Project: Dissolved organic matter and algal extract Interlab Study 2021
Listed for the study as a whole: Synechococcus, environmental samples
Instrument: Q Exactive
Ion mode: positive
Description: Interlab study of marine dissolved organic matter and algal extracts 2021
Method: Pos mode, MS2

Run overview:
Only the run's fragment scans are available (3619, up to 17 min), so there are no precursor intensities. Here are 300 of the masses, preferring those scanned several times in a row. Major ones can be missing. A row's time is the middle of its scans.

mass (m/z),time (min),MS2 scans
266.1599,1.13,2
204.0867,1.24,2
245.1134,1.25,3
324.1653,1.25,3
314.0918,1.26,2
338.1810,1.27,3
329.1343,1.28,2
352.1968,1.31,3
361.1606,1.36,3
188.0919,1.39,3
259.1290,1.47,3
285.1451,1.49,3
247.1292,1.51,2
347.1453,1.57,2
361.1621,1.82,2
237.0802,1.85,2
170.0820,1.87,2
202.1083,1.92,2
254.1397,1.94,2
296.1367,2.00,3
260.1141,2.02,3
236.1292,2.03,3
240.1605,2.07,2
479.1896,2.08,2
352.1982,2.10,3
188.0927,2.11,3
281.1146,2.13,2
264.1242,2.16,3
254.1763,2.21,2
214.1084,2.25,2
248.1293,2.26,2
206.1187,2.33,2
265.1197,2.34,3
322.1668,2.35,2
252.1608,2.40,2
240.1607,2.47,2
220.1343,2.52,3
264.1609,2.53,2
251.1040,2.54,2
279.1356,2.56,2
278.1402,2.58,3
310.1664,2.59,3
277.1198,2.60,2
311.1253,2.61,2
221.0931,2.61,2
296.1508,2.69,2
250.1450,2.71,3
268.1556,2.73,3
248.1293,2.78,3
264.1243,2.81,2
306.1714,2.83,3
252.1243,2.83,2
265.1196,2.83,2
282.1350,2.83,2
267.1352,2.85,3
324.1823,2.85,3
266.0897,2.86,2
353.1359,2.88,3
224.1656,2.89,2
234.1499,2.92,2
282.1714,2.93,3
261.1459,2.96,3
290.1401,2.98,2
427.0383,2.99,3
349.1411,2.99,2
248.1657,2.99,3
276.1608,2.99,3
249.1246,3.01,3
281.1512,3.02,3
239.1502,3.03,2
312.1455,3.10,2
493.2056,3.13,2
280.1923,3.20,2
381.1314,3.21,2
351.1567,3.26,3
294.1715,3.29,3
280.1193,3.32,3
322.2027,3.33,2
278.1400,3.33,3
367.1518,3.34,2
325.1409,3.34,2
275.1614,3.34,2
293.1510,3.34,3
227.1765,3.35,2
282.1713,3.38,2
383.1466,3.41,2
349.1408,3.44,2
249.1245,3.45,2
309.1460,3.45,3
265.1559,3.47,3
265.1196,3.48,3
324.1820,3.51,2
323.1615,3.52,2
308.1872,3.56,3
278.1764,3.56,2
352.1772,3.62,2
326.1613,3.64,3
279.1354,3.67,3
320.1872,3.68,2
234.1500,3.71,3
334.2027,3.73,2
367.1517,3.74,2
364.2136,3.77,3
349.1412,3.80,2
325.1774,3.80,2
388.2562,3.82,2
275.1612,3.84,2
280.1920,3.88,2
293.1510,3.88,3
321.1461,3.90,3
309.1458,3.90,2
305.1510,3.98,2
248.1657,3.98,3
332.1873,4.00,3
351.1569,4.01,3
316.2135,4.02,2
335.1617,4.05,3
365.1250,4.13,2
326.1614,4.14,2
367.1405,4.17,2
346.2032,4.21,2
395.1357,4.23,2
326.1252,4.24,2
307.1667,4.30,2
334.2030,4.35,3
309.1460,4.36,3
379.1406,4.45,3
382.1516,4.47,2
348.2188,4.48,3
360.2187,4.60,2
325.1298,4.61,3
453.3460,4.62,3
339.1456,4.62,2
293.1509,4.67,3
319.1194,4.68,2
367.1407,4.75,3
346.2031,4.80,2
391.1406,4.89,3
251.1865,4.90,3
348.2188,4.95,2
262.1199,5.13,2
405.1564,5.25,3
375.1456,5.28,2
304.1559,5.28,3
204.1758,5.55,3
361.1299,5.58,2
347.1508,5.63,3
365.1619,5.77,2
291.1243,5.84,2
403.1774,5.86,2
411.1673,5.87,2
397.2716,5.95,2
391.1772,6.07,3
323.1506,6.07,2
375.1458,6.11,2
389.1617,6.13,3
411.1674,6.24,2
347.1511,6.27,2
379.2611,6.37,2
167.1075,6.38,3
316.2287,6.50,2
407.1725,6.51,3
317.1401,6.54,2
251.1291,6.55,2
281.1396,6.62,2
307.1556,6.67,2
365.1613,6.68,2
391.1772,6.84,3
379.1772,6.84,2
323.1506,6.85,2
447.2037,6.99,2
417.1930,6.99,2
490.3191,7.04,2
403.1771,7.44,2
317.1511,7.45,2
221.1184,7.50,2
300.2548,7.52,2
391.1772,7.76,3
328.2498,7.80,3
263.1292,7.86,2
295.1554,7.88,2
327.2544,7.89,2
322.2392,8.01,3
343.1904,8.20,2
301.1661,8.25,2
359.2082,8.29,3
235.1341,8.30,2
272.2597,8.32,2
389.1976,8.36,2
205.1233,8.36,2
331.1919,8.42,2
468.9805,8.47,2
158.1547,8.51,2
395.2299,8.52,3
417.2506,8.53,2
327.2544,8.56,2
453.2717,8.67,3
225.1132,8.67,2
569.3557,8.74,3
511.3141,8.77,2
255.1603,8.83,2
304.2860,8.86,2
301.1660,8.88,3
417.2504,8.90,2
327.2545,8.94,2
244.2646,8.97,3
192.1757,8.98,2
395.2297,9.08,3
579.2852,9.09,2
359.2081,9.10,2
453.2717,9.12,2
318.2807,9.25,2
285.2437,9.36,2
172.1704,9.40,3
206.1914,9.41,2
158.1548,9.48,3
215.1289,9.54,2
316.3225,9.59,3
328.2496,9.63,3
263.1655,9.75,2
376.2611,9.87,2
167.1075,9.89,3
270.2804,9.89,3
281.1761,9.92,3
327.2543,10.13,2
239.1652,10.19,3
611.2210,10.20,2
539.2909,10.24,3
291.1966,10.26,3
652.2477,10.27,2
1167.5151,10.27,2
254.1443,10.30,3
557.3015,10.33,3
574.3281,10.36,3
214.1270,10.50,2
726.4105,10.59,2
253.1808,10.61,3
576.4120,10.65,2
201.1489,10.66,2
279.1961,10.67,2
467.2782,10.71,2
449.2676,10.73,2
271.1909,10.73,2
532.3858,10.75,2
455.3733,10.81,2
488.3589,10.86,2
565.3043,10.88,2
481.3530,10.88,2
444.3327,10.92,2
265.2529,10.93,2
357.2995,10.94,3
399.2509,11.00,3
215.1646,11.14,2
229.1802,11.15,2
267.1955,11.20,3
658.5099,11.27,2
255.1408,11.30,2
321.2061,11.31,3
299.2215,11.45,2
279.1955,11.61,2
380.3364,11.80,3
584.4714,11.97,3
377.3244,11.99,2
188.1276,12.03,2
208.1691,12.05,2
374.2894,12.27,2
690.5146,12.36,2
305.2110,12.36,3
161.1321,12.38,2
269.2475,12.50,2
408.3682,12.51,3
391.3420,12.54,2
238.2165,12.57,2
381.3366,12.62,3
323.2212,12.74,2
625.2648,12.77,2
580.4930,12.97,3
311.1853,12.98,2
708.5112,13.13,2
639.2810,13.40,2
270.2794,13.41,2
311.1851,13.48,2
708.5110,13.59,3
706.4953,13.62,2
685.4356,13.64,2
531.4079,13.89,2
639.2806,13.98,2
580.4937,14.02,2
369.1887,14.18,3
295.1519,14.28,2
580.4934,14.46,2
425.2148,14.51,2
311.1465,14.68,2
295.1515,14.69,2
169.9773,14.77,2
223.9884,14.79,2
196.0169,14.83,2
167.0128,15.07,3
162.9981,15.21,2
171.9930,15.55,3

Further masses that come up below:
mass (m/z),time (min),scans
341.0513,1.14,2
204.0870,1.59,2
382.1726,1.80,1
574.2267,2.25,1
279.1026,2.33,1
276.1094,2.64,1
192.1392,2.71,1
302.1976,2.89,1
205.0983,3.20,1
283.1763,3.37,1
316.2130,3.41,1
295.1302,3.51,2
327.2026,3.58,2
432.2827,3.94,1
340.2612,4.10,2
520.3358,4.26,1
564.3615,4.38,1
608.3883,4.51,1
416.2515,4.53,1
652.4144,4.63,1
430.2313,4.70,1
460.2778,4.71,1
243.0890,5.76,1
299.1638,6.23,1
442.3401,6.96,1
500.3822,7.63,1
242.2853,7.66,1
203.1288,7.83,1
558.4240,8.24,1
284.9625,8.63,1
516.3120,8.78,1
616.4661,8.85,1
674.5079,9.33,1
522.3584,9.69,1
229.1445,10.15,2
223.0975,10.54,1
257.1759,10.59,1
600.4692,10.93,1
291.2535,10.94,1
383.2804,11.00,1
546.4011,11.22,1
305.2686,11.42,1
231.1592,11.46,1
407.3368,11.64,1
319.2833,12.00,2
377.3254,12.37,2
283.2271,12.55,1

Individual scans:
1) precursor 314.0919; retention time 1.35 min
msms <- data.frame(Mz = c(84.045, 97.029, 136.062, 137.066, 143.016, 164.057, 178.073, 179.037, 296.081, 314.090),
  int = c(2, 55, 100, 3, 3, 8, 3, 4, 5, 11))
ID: [M+H]+ of C11H15N5O4S. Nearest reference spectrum 5'-Deoxy-5'-(methylsulfinyl)adenosine, CS(=O)CC1OC(n2cnc3c(N)ncnc32)C(O)C1O; the fit is partial, so an isomer is as likely. Class: Nucleosides, nucleotides, and analogues / 5'-deoxyribonucleosides.
Fragment ions:
314.090 C11H16N5O4S+ precursor
178.073 C7H8N5O+
143.016 C6H7O2S+
97.029 C5H5O2+

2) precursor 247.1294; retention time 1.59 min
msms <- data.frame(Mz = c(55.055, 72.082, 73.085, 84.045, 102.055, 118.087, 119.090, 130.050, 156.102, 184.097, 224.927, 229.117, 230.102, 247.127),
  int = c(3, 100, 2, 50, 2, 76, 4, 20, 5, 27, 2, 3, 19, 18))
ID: [M+H]+ of C10H18N2O5, probably gamma-glutamylvaline, CC(C)C(NC(=O)CCC(N)C(=O)O)C(=O)O. Confidence 0.71. Likely class: Carboxylic acids and derivatives.
Structure candidates for C10H18N2O5 [M+H]+, most likely first:
gamma-glutamylvaline, CC(C)C(NC(=O)CCC(N)C(=O)O)C(=O)O 0.71
2-amino-5-[[(1S)-1-carboxybutyl]amino]-5-oxopentanoic acid, CCCC(NC(=O)CCC(N)C(=O)O)C(=O)O 0.04
something else 0.25
Fragment ions:
247.127 C10H19N2O5+ precursor
184.097 C9H14NO3+ loss of CH5NO2
156.102 C8H14NO2+ loss of C2H5NO3
130.050 C5H8NO3+ from *C(=O)CCC(N)C(=O)O
118.087 C5H12NO2+ from *NC(C(=O)O)C(C)C
84.045 C4H6NO+
72.082 C4H10N+ valine immonium

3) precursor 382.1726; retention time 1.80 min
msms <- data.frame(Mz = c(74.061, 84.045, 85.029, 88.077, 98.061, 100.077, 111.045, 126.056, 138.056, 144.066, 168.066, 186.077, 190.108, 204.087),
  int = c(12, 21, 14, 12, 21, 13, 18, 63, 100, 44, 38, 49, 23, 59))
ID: [M+H]+ of C15H27NO10; a weak lead is alpha-Fucp-(1->3)-GlcpNAcOMe, COC1OC(CO)C(O)C(OC2OC(C)C(O)C(O)C2O)C1NC(C)=O or something close to it. Confidence 0.51. Likely class: Organooxygen compounds.
Fragment ions:
204.087 C8H14NO5+
190.108 C8H16NO4+
186.077 C8H12NO4+
168.066 C8H10NO3+
144.066 C6H10NO3+
138.056 C7H8NO2+
126.056 C6H8NO2+
111.045 C6H7O2+
100.077 C5H10NO+
98.061 C5H8NO+
88.077 C4H10NO+
85.029 C4H5O2+
84.045 C4H6NO+
74.061 C3H8NO+

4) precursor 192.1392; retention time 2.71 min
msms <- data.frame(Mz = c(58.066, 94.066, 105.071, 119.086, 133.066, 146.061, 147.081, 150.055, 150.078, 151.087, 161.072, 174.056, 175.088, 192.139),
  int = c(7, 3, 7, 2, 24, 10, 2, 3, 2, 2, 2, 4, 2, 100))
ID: [M]+ of C12H18NO; a weak lead is (4-acetylphenyl)methyl-trimethylazanium, CC(=O)c1ccc(C[N+](C)(C)C)cc1 or something close to it. Confidence 0.52.
Structure candidates for C12H18NO [M]+, most likely first:
(4-acetylphenyl)methyl-trimethylazanium, CC(=O)c1ccc(C[N+](C)(C)C)cc1 0.41
something else 0.59
Fragment ions:
192.139 C12H18NO+ precursor
147.081 C10H11O+ loss of C2H7N
133.066 C9H9O+ loss of C3H9N
119.086 C9H11+ loss of C3H7NO
105.071 C8H9+ loss of C4H9NO
94.066 C6H8N+ loss of C6H10O
58.066 C3H8N+

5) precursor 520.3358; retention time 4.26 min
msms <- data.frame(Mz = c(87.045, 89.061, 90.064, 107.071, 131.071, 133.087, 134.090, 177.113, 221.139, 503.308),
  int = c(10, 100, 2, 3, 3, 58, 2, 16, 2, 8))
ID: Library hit: undecaethylene glycol; C22H46O12; [M+NH4]+; OCCOCCOCCOCCOCCOCCOCCOCCOCCOCCOCCO. Compound class: Organooxygen compounds.
Fragment ions:
503.308 C22H47O12+ loss of NH3
221.139 C10H21O5+ from *CCOCCOCCOCCOCCO
177.113 C8H17O4+ from *CCOCCOCCOCCO
131.071 C6H11O3+
89.061 C4H9O2+ from *CCOCCO
87.045 C4H7O2+

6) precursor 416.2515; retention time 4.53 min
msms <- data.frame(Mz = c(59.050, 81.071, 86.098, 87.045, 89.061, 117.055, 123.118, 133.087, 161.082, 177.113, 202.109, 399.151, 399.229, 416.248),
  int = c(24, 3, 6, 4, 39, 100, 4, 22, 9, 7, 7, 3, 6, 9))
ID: [M+NH4]+ of C17H34O10; best candidate, uncertain: COC(=O)COCCOCCOCCOCCOCCOCCOCCO. Confidence 0.67. Likely class: Carboxylic acids and derivatives.
Structure candidates for C17H34O10 [M+NH4]+, most likely first:
COC(=O)COCCOCCOCCOCCOCCOCCOCCO 0.67
O=C(O)CCOCCOCCOCCOCCOCCOCCOCCO 0.04
something else 0.29
Fragment ions:
416.248 C17H38NO10+ precursor
202.109 C9H16NO4+
177.113 C8H17O4+
161.082 C7H13O4+
117.055 C5H9O3+
89.061 C4H9O2+
59.050 C3H7O+

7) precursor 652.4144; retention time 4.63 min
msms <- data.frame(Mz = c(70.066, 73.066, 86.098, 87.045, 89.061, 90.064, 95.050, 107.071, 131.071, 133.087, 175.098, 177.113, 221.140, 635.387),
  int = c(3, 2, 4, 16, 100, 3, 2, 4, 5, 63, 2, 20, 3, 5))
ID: Formula C28H58O15, ion [M+NH4]+. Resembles HO-PEG14-OH (C(CO)OCCOCCOCCOCCOCCOCCOCCOCCOCCOCCOCCOCCOCCO) but not peak for peak; possibly an isomer.
Fragment ions:
635.387 C28H59O15+ loss of NH3
221.140 C10H21O5+
177.113 C8H17O4+
175.098 C8H15O4+
131.071 C6H11O3+
89.061 C4H9O2+
87.045 C4H7O2+
73.066 C4H9O+

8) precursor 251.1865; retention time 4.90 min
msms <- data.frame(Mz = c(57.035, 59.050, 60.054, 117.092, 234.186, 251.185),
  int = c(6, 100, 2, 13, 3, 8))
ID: [M+H]+ of C12H26O5; best candidate, uncertain: Tetrapropylene glycol, CC(O)COC(C)COC(C)COC(C)CO. Confidence 0.52. Likely class: Organooxygen compounds.
Structure candidates for C12H26O5 [M+H]+, most likely first:
Tetrapropylene glycol, CC(O)COC(C)COC(C)COC(C)CO 0.52
CC(O)COCC(C)OC(C)COCC(C)O 0.07
1-[2-[2-(2-hydroxypropoxy)propoxy]propoxy]propan-2-ol, CC(O)COCC(C)OCC(C)OCC(C)O 0.06
3-[3-[3-(3-hydroxypropoxy)propoxy]propoxy]propan-1-ol, OCCCOCCCOCCCOCCCO 0.04
something else 0.31
Fragment ions:
251.185 C12H27O5+ precursor
117.092 C6H13O2+
59.050 C3H7O+
57.035 C3H5O+

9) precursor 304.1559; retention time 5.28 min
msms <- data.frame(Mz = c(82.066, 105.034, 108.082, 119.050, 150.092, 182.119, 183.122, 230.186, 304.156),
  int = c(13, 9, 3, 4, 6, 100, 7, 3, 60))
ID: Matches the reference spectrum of Cocaine. Formula C17H21NO4, ion [M+H]+, structure COC(=O)C1C(OC(=O)c2ccccc2)CC2CCC1N2C. Class: Benzenoids / Benzene and substituted derivatives.
Fragment ions:
304.156 C17H22NO4+ precursor
182.119 C10H16NO2+ from *C1CC2CCC(C1C(=O)OC)N2C
150.092 C9H12NO+
119.050 C8H7O+
108.082 C7H10N+
105.034 C7H5O+ benzoyl
82.066 C5H8N+

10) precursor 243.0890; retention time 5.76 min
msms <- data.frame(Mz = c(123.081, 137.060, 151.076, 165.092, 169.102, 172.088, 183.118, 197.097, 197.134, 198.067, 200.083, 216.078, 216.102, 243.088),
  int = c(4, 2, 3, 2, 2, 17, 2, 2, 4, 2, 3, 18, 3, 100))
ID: [M+H]+ of C12H10N4O2; probably lumichrome, Cc1cc2nc3[nH]c(=O)[nH]c(=O)c3nc2cc1C or a near isomer. Confidence 0.89. Likely class: Pteridines and derivatives.
Structure candidates for C12H10N4O2 [M+H]+, most likely first:
lumichrome, Cc1cc2nc3[nH]c(=O)[nH]c(=O)c3nc2cc1C 0.25
something else 0.75
Fragment ions:
243.088 C12H11N4O2+ precursor
216.078 C11H10N3O2+ loss of HCN
200.083 C11H10N3O+ loss of HNCO
198.067 C11H8N3O+ loss of CH3NO
172.088 C10H10N3+ loss of C2HNO2
137.060 C8H9O2+

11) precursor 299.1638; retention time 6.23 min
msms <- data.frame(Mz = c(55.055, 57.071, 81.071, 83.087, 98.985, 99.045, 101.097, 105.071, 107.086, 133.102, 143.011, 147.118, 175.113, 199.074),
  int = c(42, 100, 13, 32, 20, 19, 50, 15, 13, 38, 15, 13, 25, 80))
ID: [M+H]+ of C12H27O6P; probably Bis(2-butoxyethyl) hydrogen phosphate, CCCCOCCOP(=O)(O)OCCOCCCC or a near isomer. Confidence 0.83. Likely class: Organic phosphoric acids and derivatives.
Structure candidates for C12H27O6P [M+H]+, most likely first:
Bis(2-butoxyethyl) hydrogen phosphate, CCCCOCCOP(=O)(O)OCCOCCCC 0.21
something else 0.79
Fragment ions:
199.074 C6H16O5P+
147.118 C11H15+
143.011 C2H8O5P+
107.086 C8H11+
105.071 C8H9+
101.097 C6H13O+
99.045 C5H7O2+
98.985 H4O4P+
83.087 C6H11+
81.071 C6H9+
57.071 C4H9+
55.055 C4H7+

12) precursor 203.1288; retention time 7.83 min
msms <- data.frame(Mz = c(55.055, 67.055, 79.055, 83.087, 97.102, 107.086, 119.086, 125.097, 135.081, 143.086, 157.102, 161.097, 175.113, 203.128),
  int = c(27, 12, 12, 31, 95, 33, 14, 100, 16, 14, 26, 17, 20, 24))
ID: [M+H]+ of C10H18O4; a weak lead is COC(=O)CCCCCCCC(=O)O or something close to it. Confidence 0.51.
Structure candidates for C10H18O4 [M+H]+, most likely first:
COC(=O)CCCCCCCC(=O)O 0.36
Sebacic acid, O=C(O)CCCCCCCCC(=O)O 0.09
something else 0.55
Fragment ions:
203.128 C10H19O4+ precursor
125.097 C8H13O+ loss of C2H6O3
119.086 C9H11+
107.086 C8H11+
97.102 C7H13+
83.087 C6H11+
79.055 C6H7+
67.055 C5H7+
55.055 C4H7+

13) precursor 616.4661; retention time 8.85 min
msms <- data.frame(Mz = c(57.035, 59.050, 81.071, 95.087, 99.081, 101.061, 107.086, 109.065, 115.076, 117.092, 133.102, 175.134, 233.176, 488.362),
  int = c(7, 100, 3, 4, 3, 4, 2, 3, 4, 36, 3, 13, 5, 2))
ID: [M+NH4]+ of C30H62O11, probably PPG (10), CC(O)COC(C)COC(C)COC(C)COC(C)COC(C)COC(C)COC(C)COC(C)COC(C)CO. Confidence 0.79. Likely class: Organooxygen compounds.
Structure candidates for C30H62O11 [M+NH4]+, most likely first:
PPG (10), CC(O)COC(C)COC(C)COC(C)COC(C)COC(C)COC(C)COC(C)COC(C)COC(C)CO 0.79
CC(O)COC(C)COC(C)COC(C)COC(C)COCC(C)OCC(C)OCC(C)OCC(C)OCC(C)O 0.06
something else 0.15
Fragment ions:
233.176 C12H25O4+
175.134 C9H19O3+
117.092 C6H13O2+
59.050 C3H7O+
57.035 C3H5O+

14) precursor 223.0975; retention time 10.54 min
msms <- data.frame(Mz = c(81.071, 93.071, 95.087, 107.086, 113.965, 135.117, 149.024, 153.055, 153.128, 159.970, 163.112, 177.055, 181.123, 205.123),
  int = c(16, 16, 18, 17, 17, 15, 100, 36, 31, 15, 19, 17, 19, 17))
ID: [M+H]+ of C12H14O4, probably Diethyl phthalate, CCOC(=O)c1ccccc1C(=O)OCC. Confidence 0.78.
Structure candidates for C12H14O4 [M+H]+, most likely first:
Diethyl phthalate, CCOC(=O)c1ccccc1C(=O)OCC 0.78
2,2-diethoxy-1-benzofuran-3-one, CCOC1(OCC)Oc2ccccc2C1=O 0.03
something else 0.19
Fragment ions:
177.055 C10H9O3+ loss of C2H6O
153.055 C8H9O3+ loss of C4H6O
149.024 C8H5O3+ loss of C4H10O
135.117 C10H15+ loss of C2O4
107.086 C8H11+
95.087 C7H11+
93.071 C7H9+
81.071 C6H9+

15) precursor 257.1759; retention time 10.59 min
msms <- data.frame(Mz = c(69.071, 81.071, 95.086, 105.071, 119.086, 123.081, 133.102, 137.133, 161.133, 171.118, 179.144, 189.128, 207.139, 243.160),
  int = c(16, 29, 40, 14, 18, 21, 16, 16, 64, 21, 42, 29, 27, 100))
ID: Tentatively the lipid FA 13:2;O2 methyl ester (C14H24O4, [M+H]+). Confidence 0.55.
Fragment ions:
243.160 C13H23O4+ loss of CH2
207.139 C13H19O2+
189.128 C13H17O+
179.144 C12H19O+ loss of C2H6O3
171.118 C13H15+
161.133 C12H17+
137.133 C10H17+
119.086 C9H11+
105.071 C8H9+
95.086 C7H11+
81.071 C6H9+
69.071 C5H9+

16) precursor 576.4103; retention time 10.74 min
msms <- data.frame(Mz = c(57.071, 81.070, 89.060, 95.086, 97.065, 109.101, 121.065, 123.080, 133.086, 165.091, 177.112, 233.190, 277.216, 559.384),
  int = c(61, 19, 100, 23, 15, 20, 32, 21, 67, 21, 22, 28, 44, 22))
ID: [M+NH4]+ of C30H54O9; a weak lead is Anapoe-X-114, CC(C)(C)CC(C)(C)c1ccc(OCCOCCOCCOCCOCCOCCOCCOCCO)cc1 or something close to it. Confidence 0.52.
Structure candidates for C30H54O9 [M+NH4]+, most likely first:
Anapoe-X-114, CC(C)(C)CC(C)(C)c1ccc(OCCOCCOCCOCCOCCOCCOCCOCCO)cc1 0.41
CCCCCCCCc1ccc(OCCOCCOCCOCCOCCOCCOCCOCCO)cc1 0.09
something else 0.50
Fragment ions:
121.065 C8H9O+
109.101 C8H13+
97.065 C6H9O+
95.086 C7H11+
89.060 C4H9O2+
81.070 C6H9+
57.071 C4H9+

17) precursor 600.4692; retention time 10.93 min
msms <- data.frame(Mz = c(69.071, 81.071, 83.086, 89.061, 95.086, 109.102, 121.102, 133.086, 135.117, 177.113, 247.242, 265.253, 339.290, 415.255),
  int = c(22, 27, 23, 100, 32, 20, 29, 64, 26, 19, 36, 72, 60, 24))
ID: [M+NH4]+ of C30H62O10; a weak lead is Polidocanol, CCCCCCCCCCCCOCCOCCOCCOCCOCCOCCOCCOCCOCCO or something close to it. This scan alone may not settle the call. Confidence 0.69.
Fragment ions:
415.255 C18H39O10+
265.253 C18H33O+
247.242 C18H31+
177.113 C8H17O4+
135.117 C10H15+
109.102 C8H13+
95.086 C7H11+
89.061 C4H9O2+
83.086 C6H11+
81.071 C6H9+
69.071 C5H9+

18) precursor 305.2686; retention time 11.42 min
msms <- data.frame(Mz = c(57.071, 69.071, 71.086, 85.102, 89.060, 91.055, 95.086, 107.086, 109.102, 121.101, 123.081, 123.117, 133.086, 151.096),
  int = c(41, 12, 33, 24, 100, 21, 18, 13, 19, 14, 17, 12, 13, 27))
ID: [M+H]+ of C17H36O4; a weak lead is 2-[2-(2-undecoxyethoxy)ethoxy]ethanol, CCCCCCCCCCCOCCOCCOCCO or something close to it. Confidence 0.60. Likely class: Organooxygen compounds.
Fragment ions:
151.096 C6H15O4+
123.117 C9H15+
109.102 C8H13+
107.086 C8H11+
95.086 C7H11+
91.055 C7H7+
85.102 C6H13+
71.086 C5H11+
69.071 C5H9+
57.071 C4H9+

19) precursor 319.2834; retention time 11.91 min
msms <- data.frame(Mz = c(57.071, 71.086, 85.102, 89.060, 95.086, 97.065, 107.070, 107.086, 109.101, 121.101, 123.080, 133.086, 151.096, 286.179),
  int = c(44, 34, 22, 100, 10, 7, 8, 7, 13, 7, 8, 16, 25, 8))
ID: [M+H]+ of C18H38O4; probably Triethylene Glycol Monododecyl Ether, CCCCCCCCCCCCOCCOCCOCCO or a near isomer. Confidence 0.78. Likely class: Organooxygen compounds.
Fragment ions:
109.101 C8H13+
107.086 C8H11+
107.070 C4H11O3+
97.065 C6H9O+
95.086 C7H11+
85.102 C6H13+
71.086 C5H11+
57.071 C4H9+

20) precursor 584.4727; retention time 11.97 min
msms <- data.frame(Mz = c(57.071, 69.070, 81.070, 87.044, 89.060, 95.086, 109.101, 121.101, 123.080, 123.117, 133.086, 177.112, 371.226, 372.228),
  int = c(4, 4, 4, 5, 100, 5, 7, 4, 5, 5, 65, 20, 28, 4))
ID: [M+NH4]+ of C30H62O9; a weak lead is CCCCCCCCCCCCCCOCCOCCOCCOCCOCCOCCOCCOCCO or something close to it.

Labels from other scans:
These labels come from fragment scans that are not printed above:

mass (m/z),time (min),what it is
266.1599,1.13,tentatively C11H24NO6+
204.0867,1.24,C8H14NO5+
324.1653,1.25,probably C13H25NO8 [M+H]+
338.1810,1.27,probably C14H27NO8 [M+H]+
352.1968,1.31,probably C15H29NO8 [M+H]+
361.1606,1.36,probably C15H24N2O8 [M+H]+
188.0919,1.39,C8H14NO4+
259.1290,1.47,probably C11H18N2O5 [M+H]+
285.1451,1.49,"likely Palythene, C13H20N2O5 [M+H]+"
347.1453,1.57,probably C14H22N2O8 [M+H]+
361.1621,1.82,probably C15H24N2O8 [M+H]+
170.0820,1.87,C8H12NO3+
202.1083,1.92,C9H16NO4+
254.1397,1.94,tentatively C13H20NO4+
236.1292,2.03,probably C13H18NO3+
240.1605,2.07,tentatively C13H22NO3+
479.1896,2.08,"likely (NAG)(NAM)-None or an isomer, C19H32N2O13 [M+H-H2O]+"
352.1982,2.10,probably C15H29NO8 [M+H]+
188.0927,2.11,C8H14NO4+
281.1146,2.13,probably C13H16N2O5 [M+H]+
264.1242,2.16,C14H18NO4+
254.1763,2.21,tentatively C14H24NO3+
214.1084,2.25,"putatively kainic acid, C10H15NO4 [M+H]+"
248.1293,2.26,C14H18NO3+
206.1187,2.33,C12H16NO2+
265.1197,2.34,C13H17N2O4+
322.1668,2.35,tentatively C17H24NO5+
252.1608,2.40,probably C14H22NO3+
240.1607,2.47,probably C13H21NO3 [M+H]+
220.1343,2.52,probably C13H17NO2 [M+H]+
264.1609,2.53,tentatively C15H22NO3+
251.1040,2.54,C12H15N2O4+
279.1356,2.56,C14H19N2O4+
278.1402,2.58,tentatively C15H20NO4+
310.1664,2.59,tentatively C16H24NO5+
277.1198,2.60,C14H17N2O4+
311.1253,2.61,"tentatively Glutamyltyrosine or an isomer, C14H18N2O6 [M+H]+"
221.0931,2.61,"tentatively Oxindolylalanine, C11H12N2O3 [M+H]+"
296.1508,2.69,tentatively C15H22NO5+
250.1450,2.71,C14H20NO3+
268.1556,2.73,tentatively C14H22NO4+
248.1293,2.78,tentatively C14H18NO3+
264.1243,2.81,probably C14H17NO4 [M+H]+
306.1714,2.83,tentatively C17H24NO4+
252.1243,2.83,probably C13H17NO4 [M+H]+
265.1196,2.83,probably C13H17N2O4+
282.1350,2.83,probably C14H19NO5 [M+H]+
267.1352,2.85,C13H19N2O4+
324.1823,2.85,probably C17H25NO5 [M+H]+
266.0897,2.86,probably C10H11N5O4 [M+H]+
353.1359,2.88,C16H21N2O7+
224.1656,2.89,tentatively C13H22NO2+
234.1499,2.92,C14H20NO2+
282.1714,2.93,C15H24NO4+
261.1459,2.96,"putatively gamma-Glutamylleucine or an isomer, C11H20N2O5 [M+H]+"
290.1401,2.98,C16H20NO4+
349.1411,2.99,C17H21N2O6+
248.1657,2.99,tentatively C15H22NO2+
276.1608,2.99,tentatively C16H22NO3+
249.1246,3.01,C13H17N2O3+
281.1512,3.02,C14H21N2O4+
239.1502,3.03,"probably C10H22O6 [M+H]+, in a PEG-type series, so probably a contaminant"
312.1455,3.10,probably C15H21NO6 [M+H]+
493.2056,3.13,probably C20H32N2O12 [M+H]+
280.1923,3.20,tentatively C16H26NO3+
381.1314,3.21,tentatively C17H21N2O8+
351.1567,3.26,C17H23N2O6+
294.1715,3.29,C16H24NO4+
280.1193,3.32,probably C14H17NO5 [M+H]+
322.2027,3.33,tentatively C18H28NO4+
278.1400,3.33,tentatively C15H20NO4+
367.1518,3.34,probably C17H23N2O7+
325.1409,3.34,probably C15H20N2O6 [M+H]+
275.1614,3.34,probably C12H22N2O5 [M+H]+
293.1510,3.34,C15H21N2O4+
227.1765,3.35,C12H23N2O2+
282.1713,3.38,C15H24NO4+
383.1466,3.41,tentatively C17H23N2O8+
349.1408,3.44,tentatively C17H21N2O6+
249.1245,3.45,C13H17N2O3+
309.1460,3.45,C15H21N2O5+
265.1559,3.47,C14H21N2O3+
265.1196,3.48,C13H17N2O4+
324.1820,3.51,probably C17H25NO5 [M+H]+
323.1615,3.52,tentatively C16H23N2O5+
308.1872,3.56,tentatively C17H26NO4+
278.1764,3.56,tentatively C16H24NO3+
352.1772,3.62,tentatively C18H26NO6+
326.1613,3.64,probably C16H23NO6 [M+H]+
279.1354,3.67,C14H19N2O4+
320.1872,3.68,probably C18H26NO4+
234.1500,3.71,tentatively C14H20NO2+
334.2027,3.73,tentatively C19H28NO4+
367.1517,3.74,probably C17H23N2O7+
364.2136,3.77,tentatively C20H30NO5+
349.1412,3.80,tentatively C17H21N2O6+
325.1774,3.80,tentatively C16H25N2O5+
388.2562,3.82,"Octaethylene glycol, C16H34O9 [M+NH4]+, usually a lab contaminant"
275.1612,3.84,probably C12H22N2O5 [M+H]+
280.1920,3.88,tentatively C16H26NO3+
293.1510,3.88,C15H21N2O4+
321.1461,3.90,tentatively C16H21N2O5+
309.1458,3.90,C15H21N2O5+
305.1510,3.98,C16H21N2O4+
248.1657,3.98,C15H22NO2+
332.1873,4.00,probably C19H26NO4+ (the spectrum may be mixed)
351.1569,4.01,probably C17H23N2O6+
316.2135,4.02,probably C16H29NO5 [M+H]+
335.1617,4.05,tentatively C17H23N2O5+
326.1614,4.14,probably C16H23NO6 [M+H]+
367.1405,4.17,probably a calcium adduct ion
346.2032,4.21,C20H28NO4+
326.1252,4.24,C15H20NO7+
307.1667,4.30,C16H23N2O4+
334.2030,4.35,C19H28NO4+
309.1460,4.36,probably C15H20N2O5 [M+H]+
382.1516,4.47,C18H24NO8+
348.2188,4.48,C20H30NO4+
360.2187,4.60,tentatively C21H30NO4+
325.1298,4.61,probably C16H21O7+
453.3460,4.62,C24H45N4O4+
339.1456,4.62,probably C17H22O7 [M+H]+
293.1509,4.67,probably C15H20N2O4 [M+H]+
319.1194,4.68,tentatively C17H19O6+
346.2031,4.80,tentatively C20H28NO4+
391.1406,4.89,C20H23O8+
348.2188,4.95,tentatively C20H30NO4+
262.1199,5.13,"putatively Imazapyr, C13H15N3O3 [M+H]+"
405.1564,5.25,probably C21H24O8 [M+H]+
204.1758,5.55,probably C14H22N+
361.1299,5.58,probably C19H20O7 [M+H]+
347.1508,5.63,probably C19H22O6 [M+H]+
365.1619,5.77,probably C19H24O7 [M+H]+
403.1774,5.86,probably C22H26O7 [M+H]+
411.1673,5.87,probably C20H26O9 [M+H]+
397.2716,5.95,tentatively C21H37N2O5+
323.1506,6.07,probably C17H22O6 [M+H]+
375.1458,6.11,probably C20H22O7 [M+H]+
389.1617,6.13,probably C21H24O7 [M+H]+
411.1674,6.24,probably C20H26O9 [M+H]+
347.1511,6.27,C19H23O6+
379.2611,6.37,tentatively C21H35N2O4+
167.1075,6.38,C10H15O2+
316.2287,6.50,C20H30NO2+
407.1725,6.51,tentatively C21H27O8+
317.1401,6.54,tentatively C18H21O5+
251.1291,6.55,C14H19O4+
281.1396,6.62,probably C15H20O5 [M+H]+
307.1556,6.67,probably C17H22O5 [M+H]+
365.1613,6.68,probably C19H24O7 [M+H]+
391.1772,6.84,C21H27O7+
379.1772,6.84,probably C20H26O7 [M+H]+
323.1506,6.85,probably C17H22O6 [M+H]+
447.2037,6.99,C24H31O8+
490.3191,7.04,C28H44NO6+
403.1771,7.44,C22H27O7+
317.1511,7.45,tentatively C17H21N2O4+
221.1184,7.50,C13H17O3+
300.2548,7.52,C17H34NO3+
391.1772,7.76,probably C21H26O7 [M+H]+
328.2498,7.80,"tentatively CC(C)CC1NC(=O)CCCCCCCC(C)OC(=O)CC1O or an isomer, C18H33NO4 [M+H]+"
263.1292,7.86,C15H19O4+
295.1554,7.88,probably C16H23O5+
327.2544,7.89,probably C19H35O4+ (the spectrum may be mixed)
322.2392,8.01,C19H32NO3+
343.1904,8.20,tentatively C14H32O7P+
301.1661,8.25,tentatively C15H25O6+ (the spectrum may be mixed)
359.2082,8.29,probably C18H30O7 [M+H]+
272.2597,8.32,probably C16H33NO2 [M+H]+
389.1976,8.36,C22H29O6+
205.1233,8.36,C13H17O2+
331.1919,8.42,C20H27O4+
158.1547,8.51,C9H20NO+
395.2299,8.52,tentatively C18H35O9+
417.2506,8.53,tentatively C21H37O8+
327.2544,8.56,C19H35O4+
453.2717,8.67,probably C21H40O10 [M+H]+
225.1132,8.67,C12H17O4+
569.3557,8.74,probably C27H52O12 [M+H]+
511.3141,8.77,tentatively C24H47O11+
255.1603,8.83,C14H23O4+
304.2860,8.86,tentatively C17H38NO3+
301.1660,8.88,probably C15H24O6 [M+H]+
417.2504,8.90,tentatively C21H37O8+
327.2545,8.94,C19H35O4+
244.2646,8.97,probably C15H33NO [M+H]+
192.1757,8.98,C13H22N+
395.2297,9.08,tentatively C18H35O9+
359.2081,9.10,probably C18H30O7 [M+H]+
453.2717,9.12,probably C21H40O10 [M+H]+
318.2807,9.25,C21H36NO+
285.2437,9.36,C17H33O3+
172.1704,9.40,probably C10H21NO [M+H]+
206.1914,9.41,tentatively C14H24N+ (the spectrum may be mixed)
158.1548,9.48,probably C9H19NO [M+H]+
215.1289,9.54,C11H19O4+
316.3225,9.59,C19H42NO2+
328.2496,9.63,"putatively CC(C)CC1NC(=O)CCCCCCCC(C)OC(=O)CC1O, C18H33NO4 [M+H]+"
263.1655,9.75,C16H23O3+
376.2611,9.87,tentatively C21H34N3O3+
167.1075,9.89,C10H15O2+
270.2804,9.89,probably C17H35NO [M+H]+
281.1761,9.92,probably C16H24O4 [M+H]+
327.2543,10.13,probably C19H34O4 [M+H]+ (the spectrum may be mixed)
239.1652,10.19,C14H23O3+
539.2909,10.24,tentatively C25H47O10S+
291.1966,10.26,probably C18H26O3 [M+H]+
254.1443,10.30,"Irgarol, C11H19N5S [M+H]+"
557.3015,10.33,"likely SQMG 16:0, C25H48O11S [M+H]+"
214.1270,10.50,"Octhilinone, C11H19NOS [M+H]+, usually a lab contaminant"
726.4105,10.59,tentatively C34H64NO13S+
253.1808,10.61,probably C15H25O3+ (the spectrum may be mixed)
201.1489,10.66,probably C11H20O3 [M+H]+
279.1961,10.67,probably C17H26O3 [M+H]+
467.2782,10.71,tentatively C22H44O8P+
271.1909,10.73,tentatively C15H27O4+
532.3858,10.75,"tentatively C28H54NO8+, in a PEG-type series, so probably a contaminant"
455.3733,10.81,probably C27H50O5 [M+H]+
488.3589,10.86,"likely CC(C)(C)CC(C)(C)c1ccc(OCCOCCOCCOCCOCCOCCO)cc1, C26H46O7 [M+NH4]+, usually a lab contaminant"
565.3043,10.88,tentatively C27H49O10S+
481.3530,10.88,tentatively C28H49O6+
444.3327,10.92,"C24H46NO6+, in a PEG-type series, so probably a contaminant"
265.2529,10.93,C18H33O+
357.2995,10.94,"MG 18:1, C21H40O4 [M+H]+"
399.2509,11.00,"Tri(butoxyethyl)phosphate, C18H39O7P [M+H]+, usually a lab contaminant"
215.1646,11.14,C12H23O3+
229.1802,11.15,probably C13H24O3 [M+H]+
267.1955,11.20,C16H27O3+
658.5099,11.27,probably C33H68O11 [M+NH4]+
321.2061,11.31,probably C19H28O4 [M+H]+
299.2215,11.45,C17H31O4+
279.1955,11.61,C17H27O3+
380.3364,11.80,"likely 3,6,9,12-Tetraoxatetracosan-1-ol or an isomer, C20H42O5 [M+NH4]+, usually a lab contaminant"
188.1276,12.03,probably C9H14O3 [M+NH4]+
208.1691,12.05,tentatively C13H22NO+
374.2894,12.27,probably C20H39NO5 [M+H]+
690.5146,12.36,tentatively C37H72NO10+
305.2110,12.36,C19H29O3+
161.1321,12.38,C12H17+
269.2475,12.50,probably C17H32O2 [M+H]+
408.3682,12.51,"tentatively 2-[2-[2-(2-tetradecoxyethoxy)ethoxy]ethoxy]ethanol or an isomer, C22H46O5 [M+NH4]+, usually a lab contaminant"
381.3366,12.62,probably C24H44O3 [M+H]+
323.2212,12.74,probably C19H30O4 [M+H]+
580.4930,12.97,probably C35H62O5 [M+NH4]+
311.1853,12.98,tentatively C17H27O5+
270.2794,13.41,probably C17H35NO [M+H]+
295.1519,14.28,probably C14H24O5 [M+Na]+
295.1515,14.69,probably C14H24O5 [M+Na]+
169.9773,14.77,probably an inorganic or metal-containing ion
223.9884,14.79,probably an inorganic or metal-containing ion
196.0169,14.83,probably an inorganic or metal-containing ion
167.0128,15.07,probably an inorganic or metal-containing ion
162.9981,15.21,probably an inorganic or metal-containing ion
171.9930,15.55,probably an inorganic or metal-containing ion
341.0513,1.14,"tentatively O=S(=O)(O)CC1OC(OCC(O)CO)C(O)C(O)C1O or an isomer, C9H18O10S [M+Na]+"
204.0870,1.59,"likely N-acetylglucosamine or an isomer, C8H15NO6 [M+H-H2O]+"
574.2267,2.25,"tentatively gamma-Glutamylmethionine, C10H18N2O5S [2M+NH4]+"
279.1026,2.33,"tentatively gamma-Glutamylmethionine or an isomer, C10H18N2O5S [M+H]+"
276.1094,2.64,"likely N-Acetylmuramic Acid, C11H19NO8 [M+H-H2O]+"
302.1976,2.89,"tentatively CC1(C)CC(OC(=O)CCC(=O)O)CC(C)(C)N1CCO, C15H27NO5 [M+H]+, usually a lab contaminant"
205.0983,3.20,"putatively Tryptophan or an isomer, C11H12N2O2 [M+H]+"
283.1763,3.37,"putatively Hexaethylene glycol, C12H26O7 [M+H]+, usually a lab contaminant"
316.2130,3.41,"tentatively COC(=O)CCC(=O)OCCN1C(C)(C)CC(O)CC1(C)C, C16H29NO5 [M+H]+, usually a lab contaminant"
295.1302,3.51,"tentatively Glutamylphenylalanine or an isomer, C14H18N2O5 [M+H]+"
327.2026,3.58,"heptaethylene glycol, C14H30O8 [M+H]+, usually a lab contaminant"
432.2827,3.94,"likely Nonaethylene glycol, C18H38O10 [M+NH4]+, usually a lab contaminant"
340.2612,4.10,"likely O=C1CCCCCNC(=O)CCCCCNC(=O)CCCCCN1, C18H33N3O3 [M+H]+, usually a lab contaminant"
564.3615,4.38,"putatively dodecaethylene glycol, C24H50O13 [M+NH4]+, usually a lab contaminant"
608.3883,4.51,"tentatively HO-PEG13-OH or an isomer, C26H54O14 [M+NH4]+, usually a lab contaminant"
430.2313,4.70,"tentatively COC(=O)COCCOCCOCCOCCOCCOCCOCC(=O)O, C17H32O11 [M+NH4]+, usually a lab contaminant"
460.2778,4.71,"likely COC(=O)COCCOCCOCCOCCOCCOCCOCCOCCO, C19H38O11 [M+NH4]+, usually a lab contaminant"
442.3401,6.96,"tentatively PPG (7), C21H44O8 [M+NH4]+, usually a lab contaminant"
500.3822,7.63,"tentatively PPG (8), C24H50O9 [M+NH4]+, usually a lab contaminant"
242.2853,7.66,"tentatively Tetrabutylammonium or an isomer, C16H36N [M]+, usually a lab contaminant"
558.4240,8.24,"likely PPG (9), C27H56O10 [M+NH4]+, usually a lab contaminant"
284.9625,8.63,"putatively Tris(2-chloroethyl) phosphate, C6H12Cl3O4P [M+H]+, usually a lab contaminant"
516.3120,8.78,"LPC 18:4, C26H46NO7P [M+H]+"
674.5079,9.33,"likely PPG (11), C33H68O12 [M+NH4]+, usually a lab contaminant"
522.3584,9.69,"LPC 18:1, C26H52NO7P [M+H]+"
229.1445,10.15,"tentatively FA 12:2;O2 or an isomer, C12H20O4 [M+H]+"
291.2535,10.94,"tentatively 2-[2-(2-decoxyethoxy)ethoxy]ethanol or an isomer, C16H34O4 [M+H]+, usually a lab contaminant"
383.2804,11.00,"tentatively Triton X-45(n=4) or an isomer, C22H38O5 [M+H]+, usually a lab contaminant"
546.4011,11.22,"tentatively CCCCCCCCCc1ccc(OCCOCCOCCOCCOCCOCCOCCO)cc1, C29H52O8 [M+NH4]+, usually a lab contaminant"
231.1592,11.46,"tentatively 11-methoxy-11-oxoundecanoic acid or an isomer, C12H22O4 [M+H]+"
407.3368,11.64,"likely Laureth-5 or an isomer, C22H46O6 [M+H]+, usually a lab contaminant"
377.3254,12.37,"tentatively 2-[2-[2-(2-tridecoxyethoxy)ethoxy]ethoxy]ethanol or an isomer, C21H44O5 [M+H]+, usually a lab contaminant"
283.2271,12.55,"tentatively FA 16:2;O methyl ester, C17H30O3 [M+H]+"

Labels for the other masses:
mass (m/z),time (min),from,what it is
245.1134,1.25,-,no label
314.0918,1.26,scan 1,"tentatively 5'-Deoxy-5'-(methylsulfinyl)adenosine or an isomer, C11H15N5O4S [M+H]+"
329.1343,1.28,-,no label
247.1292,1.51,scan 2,"likely gamma-glutamylvaline, C10H18N2O5 [M+H]+"
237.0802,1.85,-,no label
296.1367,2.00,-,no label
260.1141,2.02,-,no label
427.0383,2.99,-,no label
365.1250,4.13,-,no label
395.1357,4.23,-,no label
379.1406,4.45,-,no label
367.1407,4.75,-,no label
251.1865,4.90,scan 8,"tentatively Tetrapropylene glycol, C12H26O5 [M+H]+, usually a lab contaminant"
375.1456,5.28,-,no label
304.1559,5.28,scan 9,"putatively Cocaine, C17H21NO4 [M+H]+"
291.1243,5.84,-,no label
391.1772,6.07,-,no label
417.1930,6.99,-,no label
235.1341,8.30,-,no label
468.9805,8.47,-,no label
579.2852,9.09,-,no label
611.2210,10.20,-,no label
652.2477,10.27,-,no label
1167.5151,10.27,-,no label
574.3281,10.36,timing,probably [M+NH4]+ of the molecule that gives 557.3015 (likely SQMG 16:0)
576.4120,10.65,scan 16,"tentatively Anapoe-X-114 or an isomer, C30H54O9 [M+NH4]+, usually a lab contaminant"
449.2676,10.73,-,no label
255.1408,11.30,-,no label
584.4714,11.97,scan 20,"tentatively CCCCCCCCCCCCCCOCCOCCOCCOCCOCCOCCOCCOCCO or an isomer, C30H62O9 [M+NH4]+, usually a lab contaminant"
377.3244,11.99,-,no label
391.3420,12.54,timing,"probably [M+H]+ of the molecule that gives 408.3682 (C22H46O5), usually a lab contaminant"
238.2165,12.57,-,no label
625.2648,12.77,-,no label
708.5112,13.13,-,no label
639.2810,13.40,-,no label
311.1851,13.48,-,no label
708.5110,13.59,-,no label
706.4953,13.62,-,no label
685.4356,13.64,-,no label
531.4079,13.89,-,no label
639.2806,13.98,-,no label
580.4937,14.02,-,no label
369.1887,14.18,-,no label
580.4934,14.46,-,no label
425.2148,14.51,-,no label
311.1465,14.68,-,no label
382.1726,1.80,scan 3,"tentatively alpha-Fucp-(1->3)-GlcpNAcOMe or an isomer, C15H27NO10 [M+H]+"
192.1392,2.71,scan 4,"tentatively (4-acetylphenyl)methyl-trimethylazanium or an isomer, C12H18NO [M]+"
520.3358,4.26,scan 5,"putatively undecaethylene glycol, C22H46O12 [M+NH4]+, usually a lab contaminant"
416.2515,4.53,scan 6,"tentatively COC(=O)COCCOCCOCCOCCOCCOCCOCCO, C17H34O10 [M+NH4]+, usually a lab contaminant"
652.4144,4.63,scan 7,"tentatively HO-PEG14-OH or an isomer, C28H58O15 [M+NH4]+, usually a lab contaminant"
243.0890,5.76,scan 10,"likely lumichrome or an isomer, C12H10N4O2 [M+H]+"
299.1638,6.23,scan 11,"likely Bis(2-butoxyethyl) hydrogen phosphate or an isomer, C12H27O6P [M+H]+, usually a lab contaminant"
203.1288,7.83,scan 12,"tentatively COC(=O)CCCCCCCC(=O)O or an isomer, C10H18O4 [M+H]+"
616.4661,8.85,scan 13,"likely PPG (10), C30H62O11 [M+NH4]+, usually a lab contaminant"
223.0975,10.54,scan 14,"likely Diethyl phthalate, C12H14O4 [M+H]+, usually a lab contaminant"
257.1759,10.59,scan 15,"tentatively FA 13:2;O2 methyl ester, C14H24O4 [M+H]+"
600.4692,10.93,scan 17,"tentatively Polidocanol or an isomer, C30H62O10 [M+NH4]+, usually a lab contaminant"
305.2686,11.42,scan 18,"tentatively 2-[2-(2-undecoxyethoxy)ethoxy]ethanol or an isomer, C17H36O4 [M+H]+, usually a lab contaminant"
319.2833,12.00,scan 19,"likely Triethylene Glycol Monododecyl Ether or an isomer, C18H38O4 [M+H]+, usually a lab contaminant"

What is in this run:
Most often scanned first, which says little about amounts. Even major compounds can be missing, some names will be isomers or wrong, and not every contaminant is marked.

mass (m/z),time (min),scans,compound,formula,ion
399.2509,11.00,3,"Tri(butoxyethyl)phosphate, usually a lab contaminant",C18H39O7P,[M+H]+
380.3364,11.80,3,"likely 3,6,9,12-Tetraoxatetracosan-1-ol or an isomer, usually a lab contaminant",C20H42O5,[M+NH4]+
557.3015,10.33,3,likely SQMG 16:0,C25H48O11S,[M+H]+
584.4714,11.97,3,"tentatively CCCCCCCCCCCCCCOCCOCCOCCOCCOCCOCCOCCOCCO or an isomer, usually a lab contaminant",C30H62O9,[M+NH4]+
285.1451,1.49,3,likely Palythene,C13H20N2O5,[M+H]+
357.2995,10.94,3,MG 18:1,C21H40O4,[M+H]+
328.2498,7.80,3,tentatively CC(C)CC1NC(=O)CCCCCCCC(C)OC(=O)CC1O or an isomer,C18H33NO4,[M+H]+
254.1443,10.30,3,Irgarol,C11H19N5S,[M+H]+
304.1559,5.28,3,putatively Cocaine,C17H21NO4,[M+H]+
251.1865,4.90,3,"tentatively Tetrapropylene glycol, usually a lab contaminant",C12H26O5,[M+H]+
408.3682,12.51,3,"tentatively 2-[2-[2-(2-tetradecoxyethoxy)ethoxy]ethoxy]ethanol or an isomer, usually a lab contaminant",C22H46O5,[M+NH4]+
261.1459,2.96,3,putatively gamma-Glutamylleucine or an isomer,C11H20N2O5,[M+H]+
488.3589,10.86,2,"likely CC(C)(C)CC(C)(C)c1ccc(OCCOCCOCCOCCOCCOCCO)cc1, usually a lab contaminant",C26H46O7,[M+NH4]+
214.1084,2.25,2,putatively kainic acid,C10H15NO4,[M+H]+
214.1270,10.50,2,"Octhilinone, usually a lab contaminant",C11H19NOS,[M+H]+
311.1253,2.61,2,tentatively Glutamyltyrosine or an isomer,C14H18N2O6,[M+H]+
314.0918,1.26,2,tentatively 5'-Deoxy-5'-(methylsulfinyl)adenosine or an isomer,C11H15N5O4S,[M+H]+
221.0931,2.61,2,tentatively Oxindolylalanine,C11H12N2O3,[M+H]+
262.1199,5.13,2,putatively Imazapyr,C13H15N3O3,[M+H]+
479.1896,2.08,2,likely (NAG)(NAM)-None or an isomer,C19H32N2O13,[M+H-H2O]+
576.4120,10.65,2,"tentatively Anapoe-X-114 or an isomer, usually a lab contaminant",C30H54O9,[M+NH4]+
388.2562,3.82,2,"Octaethylene glycol, usually a lab contaminant",C16H34O9,[M+NH4]+
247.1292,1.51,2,likely gamma-glutamylvaline,C10H18N2O5,[M+H]+
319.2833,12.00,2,"likely Triethylene Glycol Monododecyl Ether or an isomer, usually a lab contaminant",C18H38O4,[M+H]+
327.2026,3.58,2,"heptaethylene glycol, usually a lab contaminant",C14H30O8,[M+H]+
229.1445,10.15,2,tentatively FA 12:2;O2 or an isomer,C12H20O4,[M+H]+
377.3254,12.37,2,"tentatively 2-[2-[2-(2-tridecoxyethoxy)ethoxy]ethoxy]ethanol or an isomer, usually a lab contaminant",C21H44O5,[M+H]+
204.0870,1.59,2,likely N-acetylglucosamine or an isomer,C8H15NO6,[M+H-H2O]+
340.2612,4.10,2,"likely O=C1CCCCCNC(=O)CCCCCNC(=O)CCCCCN1, usually a lab contaminant",C18H33N3O3,[M+H]+
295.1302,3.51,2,tentatively Glutamylphenylalanine or an isomer,C14H18N2O5,[M+H]+
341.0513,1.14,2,tentatively O=S(=O)(O)CC1OC(OCC(O)CO)C(O)C(O)C1O or an isomer,C9H18O10S,[M+Na]+
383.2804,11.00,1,"tentatively Triton X-45(n=4) or an isomer, usually a lab contaminant",C22H38O5,[M+H]+
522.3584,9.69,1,LPC 18:1,C26H52NO7P,[M+H]+
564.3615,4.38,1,"putatively dodecaethylene glycol, usually a lab contaminant",C24H50O13,[M+NH4]+
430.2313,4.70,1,"tentatively COC(=O)COCCOCCOCCOCCOCCOCCOCC(=O)O, usually a lab contaminant",C17H32O11,[M+NH4]+
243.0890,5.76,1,likely lumichrome or an isomer,C12H10N4O2,[M+H]+
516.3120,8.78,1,LPC 18:4,C26H46NO7P,[M+H]+
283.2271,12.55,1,tentatively FA 16:2;O methyl ester,C17H30O3,[M+H]+
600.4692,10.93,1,"tentatively Polidocanol or an isomer, usually a lab contaminant",C30H62O10,[M+NH4]+
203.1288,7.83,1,tentatively COC(=O)CCCCCCCC(=O)O or an isomer,C10H18O4,[M+H]+
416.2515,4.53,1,"tentatively COC(=O)COCCOCCOCCOCCOCCOCCOCCO, usually a lab contaminant",C17H34O10,[M+NH4]+
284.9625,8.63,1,"putatively Tris(2-chloroethyl) phosphate, usually a lab contaminant",C6H12Cl3O4P,[M+H]+
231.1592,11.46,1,tentatively 11-methoxy-11-oxoundecanoic acid or an isomer,C12H22O4,[M+H]+
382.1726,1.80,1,tentatively alpha-Fucp-(1->3)-GlcpNAcOMe or an isomer,C15H27NO10,[M+H]+
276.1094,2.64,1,likely N-Acetylmuramic Acid,C11H19NO8,[M+H-H2O]+
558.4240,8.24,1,"likely PPG (9), usually a lab contaminant",C27H56O10,[M+NH4]+
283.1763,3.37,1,"putatively Hexaethylene glycol, usually a lab contaminant",C12H26O7,[M+H]+
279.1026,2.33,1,tentatively gamma-Glutamylmethionine or an isomer,C10H18N2O5S,[M+H]+
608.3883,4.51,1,"tentatively HO-PEG13-OH or an isomer, usually a lab contaminant",C26H54O14,[M+NH4]+
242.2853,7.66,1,"tentatively Tetrabutylammonium or an isomer, usually a lab contaminant",C16H36N,[M]+
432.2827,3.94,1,"likely Nonaethylene glycol, usually a lab contaminant",C18H38O10,[M+NH4]+
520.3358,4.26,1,"putatively undecaethylene glycol, usually a lab contaminant",C22H46O12,[M+NH4]+
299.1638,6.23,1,"likely Bis(2-butoxyethyl) hydrogen phosphate or an isomer, usually a lab contaminant",C12H27O6P,[M+H]+
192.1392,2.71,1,tentatively (4-acetylphenyl)methyl-trimethylazanium or an isomer,C12H18NO,[M]+
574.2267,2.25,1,tentatively gamma-Glutamylmethionine,C10H18N2O5S,[2M+NH4]+
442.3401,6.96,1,"tentatively PPG (7), usually a lab contaminant",C21H44O8,[M+NH4]+
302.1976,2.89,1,"tentatively CC1(C)CC(OC(=O)CCC(=O)O)CC(C)(C)N1CCO, usually a lab contaminant",C15H27NO5,[M+H]+
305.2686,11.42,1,"tentatively 2-[2-(2-undecoxyethoxy)ethoxy]ethanol or an isomer, usually a lab contaminant",C17H36O4,[M+H]+
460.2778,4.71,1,"likely COC(=O)COCCOCCOCCOCCOCCOCCOCCOCCO, usually a lab contaminant",C19H38O11,[M+NH4]+
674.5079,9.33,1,"likely PPG (11), usually a lab contaminant",C33H68O12,[M+NH4]+
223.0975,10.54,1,"likely Diethyl phthalate, usually a lab contaminant",C12H14O4,[M+H]+
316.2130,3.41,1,"tentatively COC(=O)CCC(=O)OCCN1C(C)(C)CC(O)CC1(C)C, usually a lab contaminant",C16H29NO5,[M+H]+
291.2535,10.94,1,"tentatively 2-[2-(2-decoxyethoxy)ethoxy]ethanol or an isomer, usually a lab contaminant",C16H34O4,[M+H]+
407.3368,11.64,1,"likely Laureth-5 or an isomer, usually a lab contaminant",C22H46O6,[M+H]+
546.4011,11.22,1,"tentatively CCCCCCCCCc1ccc(OCCOCCOCCOCCOCCOCCOCCO)cc1, usually a lab contaminant",C29H52O8,[M+NH4]+
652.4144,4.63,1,"tentatively HO-PEG14-OH or an isomer, usually a lab contaminant",C28H58O15,[M+NH4]+
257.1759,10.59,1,tentatively FA 13:2;O2 methyl ester,C14H24O4,[M+H]+
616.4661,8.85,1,"likely PPG (10), usually a lab contaminant",C30H62O11,[M+NH4]+
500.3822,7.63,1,"tentatively PPG (8), usually a lab contaminant",C24H50O9,[M+NH4]+
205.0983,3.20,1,putatively Tryptophan or an isomer,C11H12N2O2,[M+H]+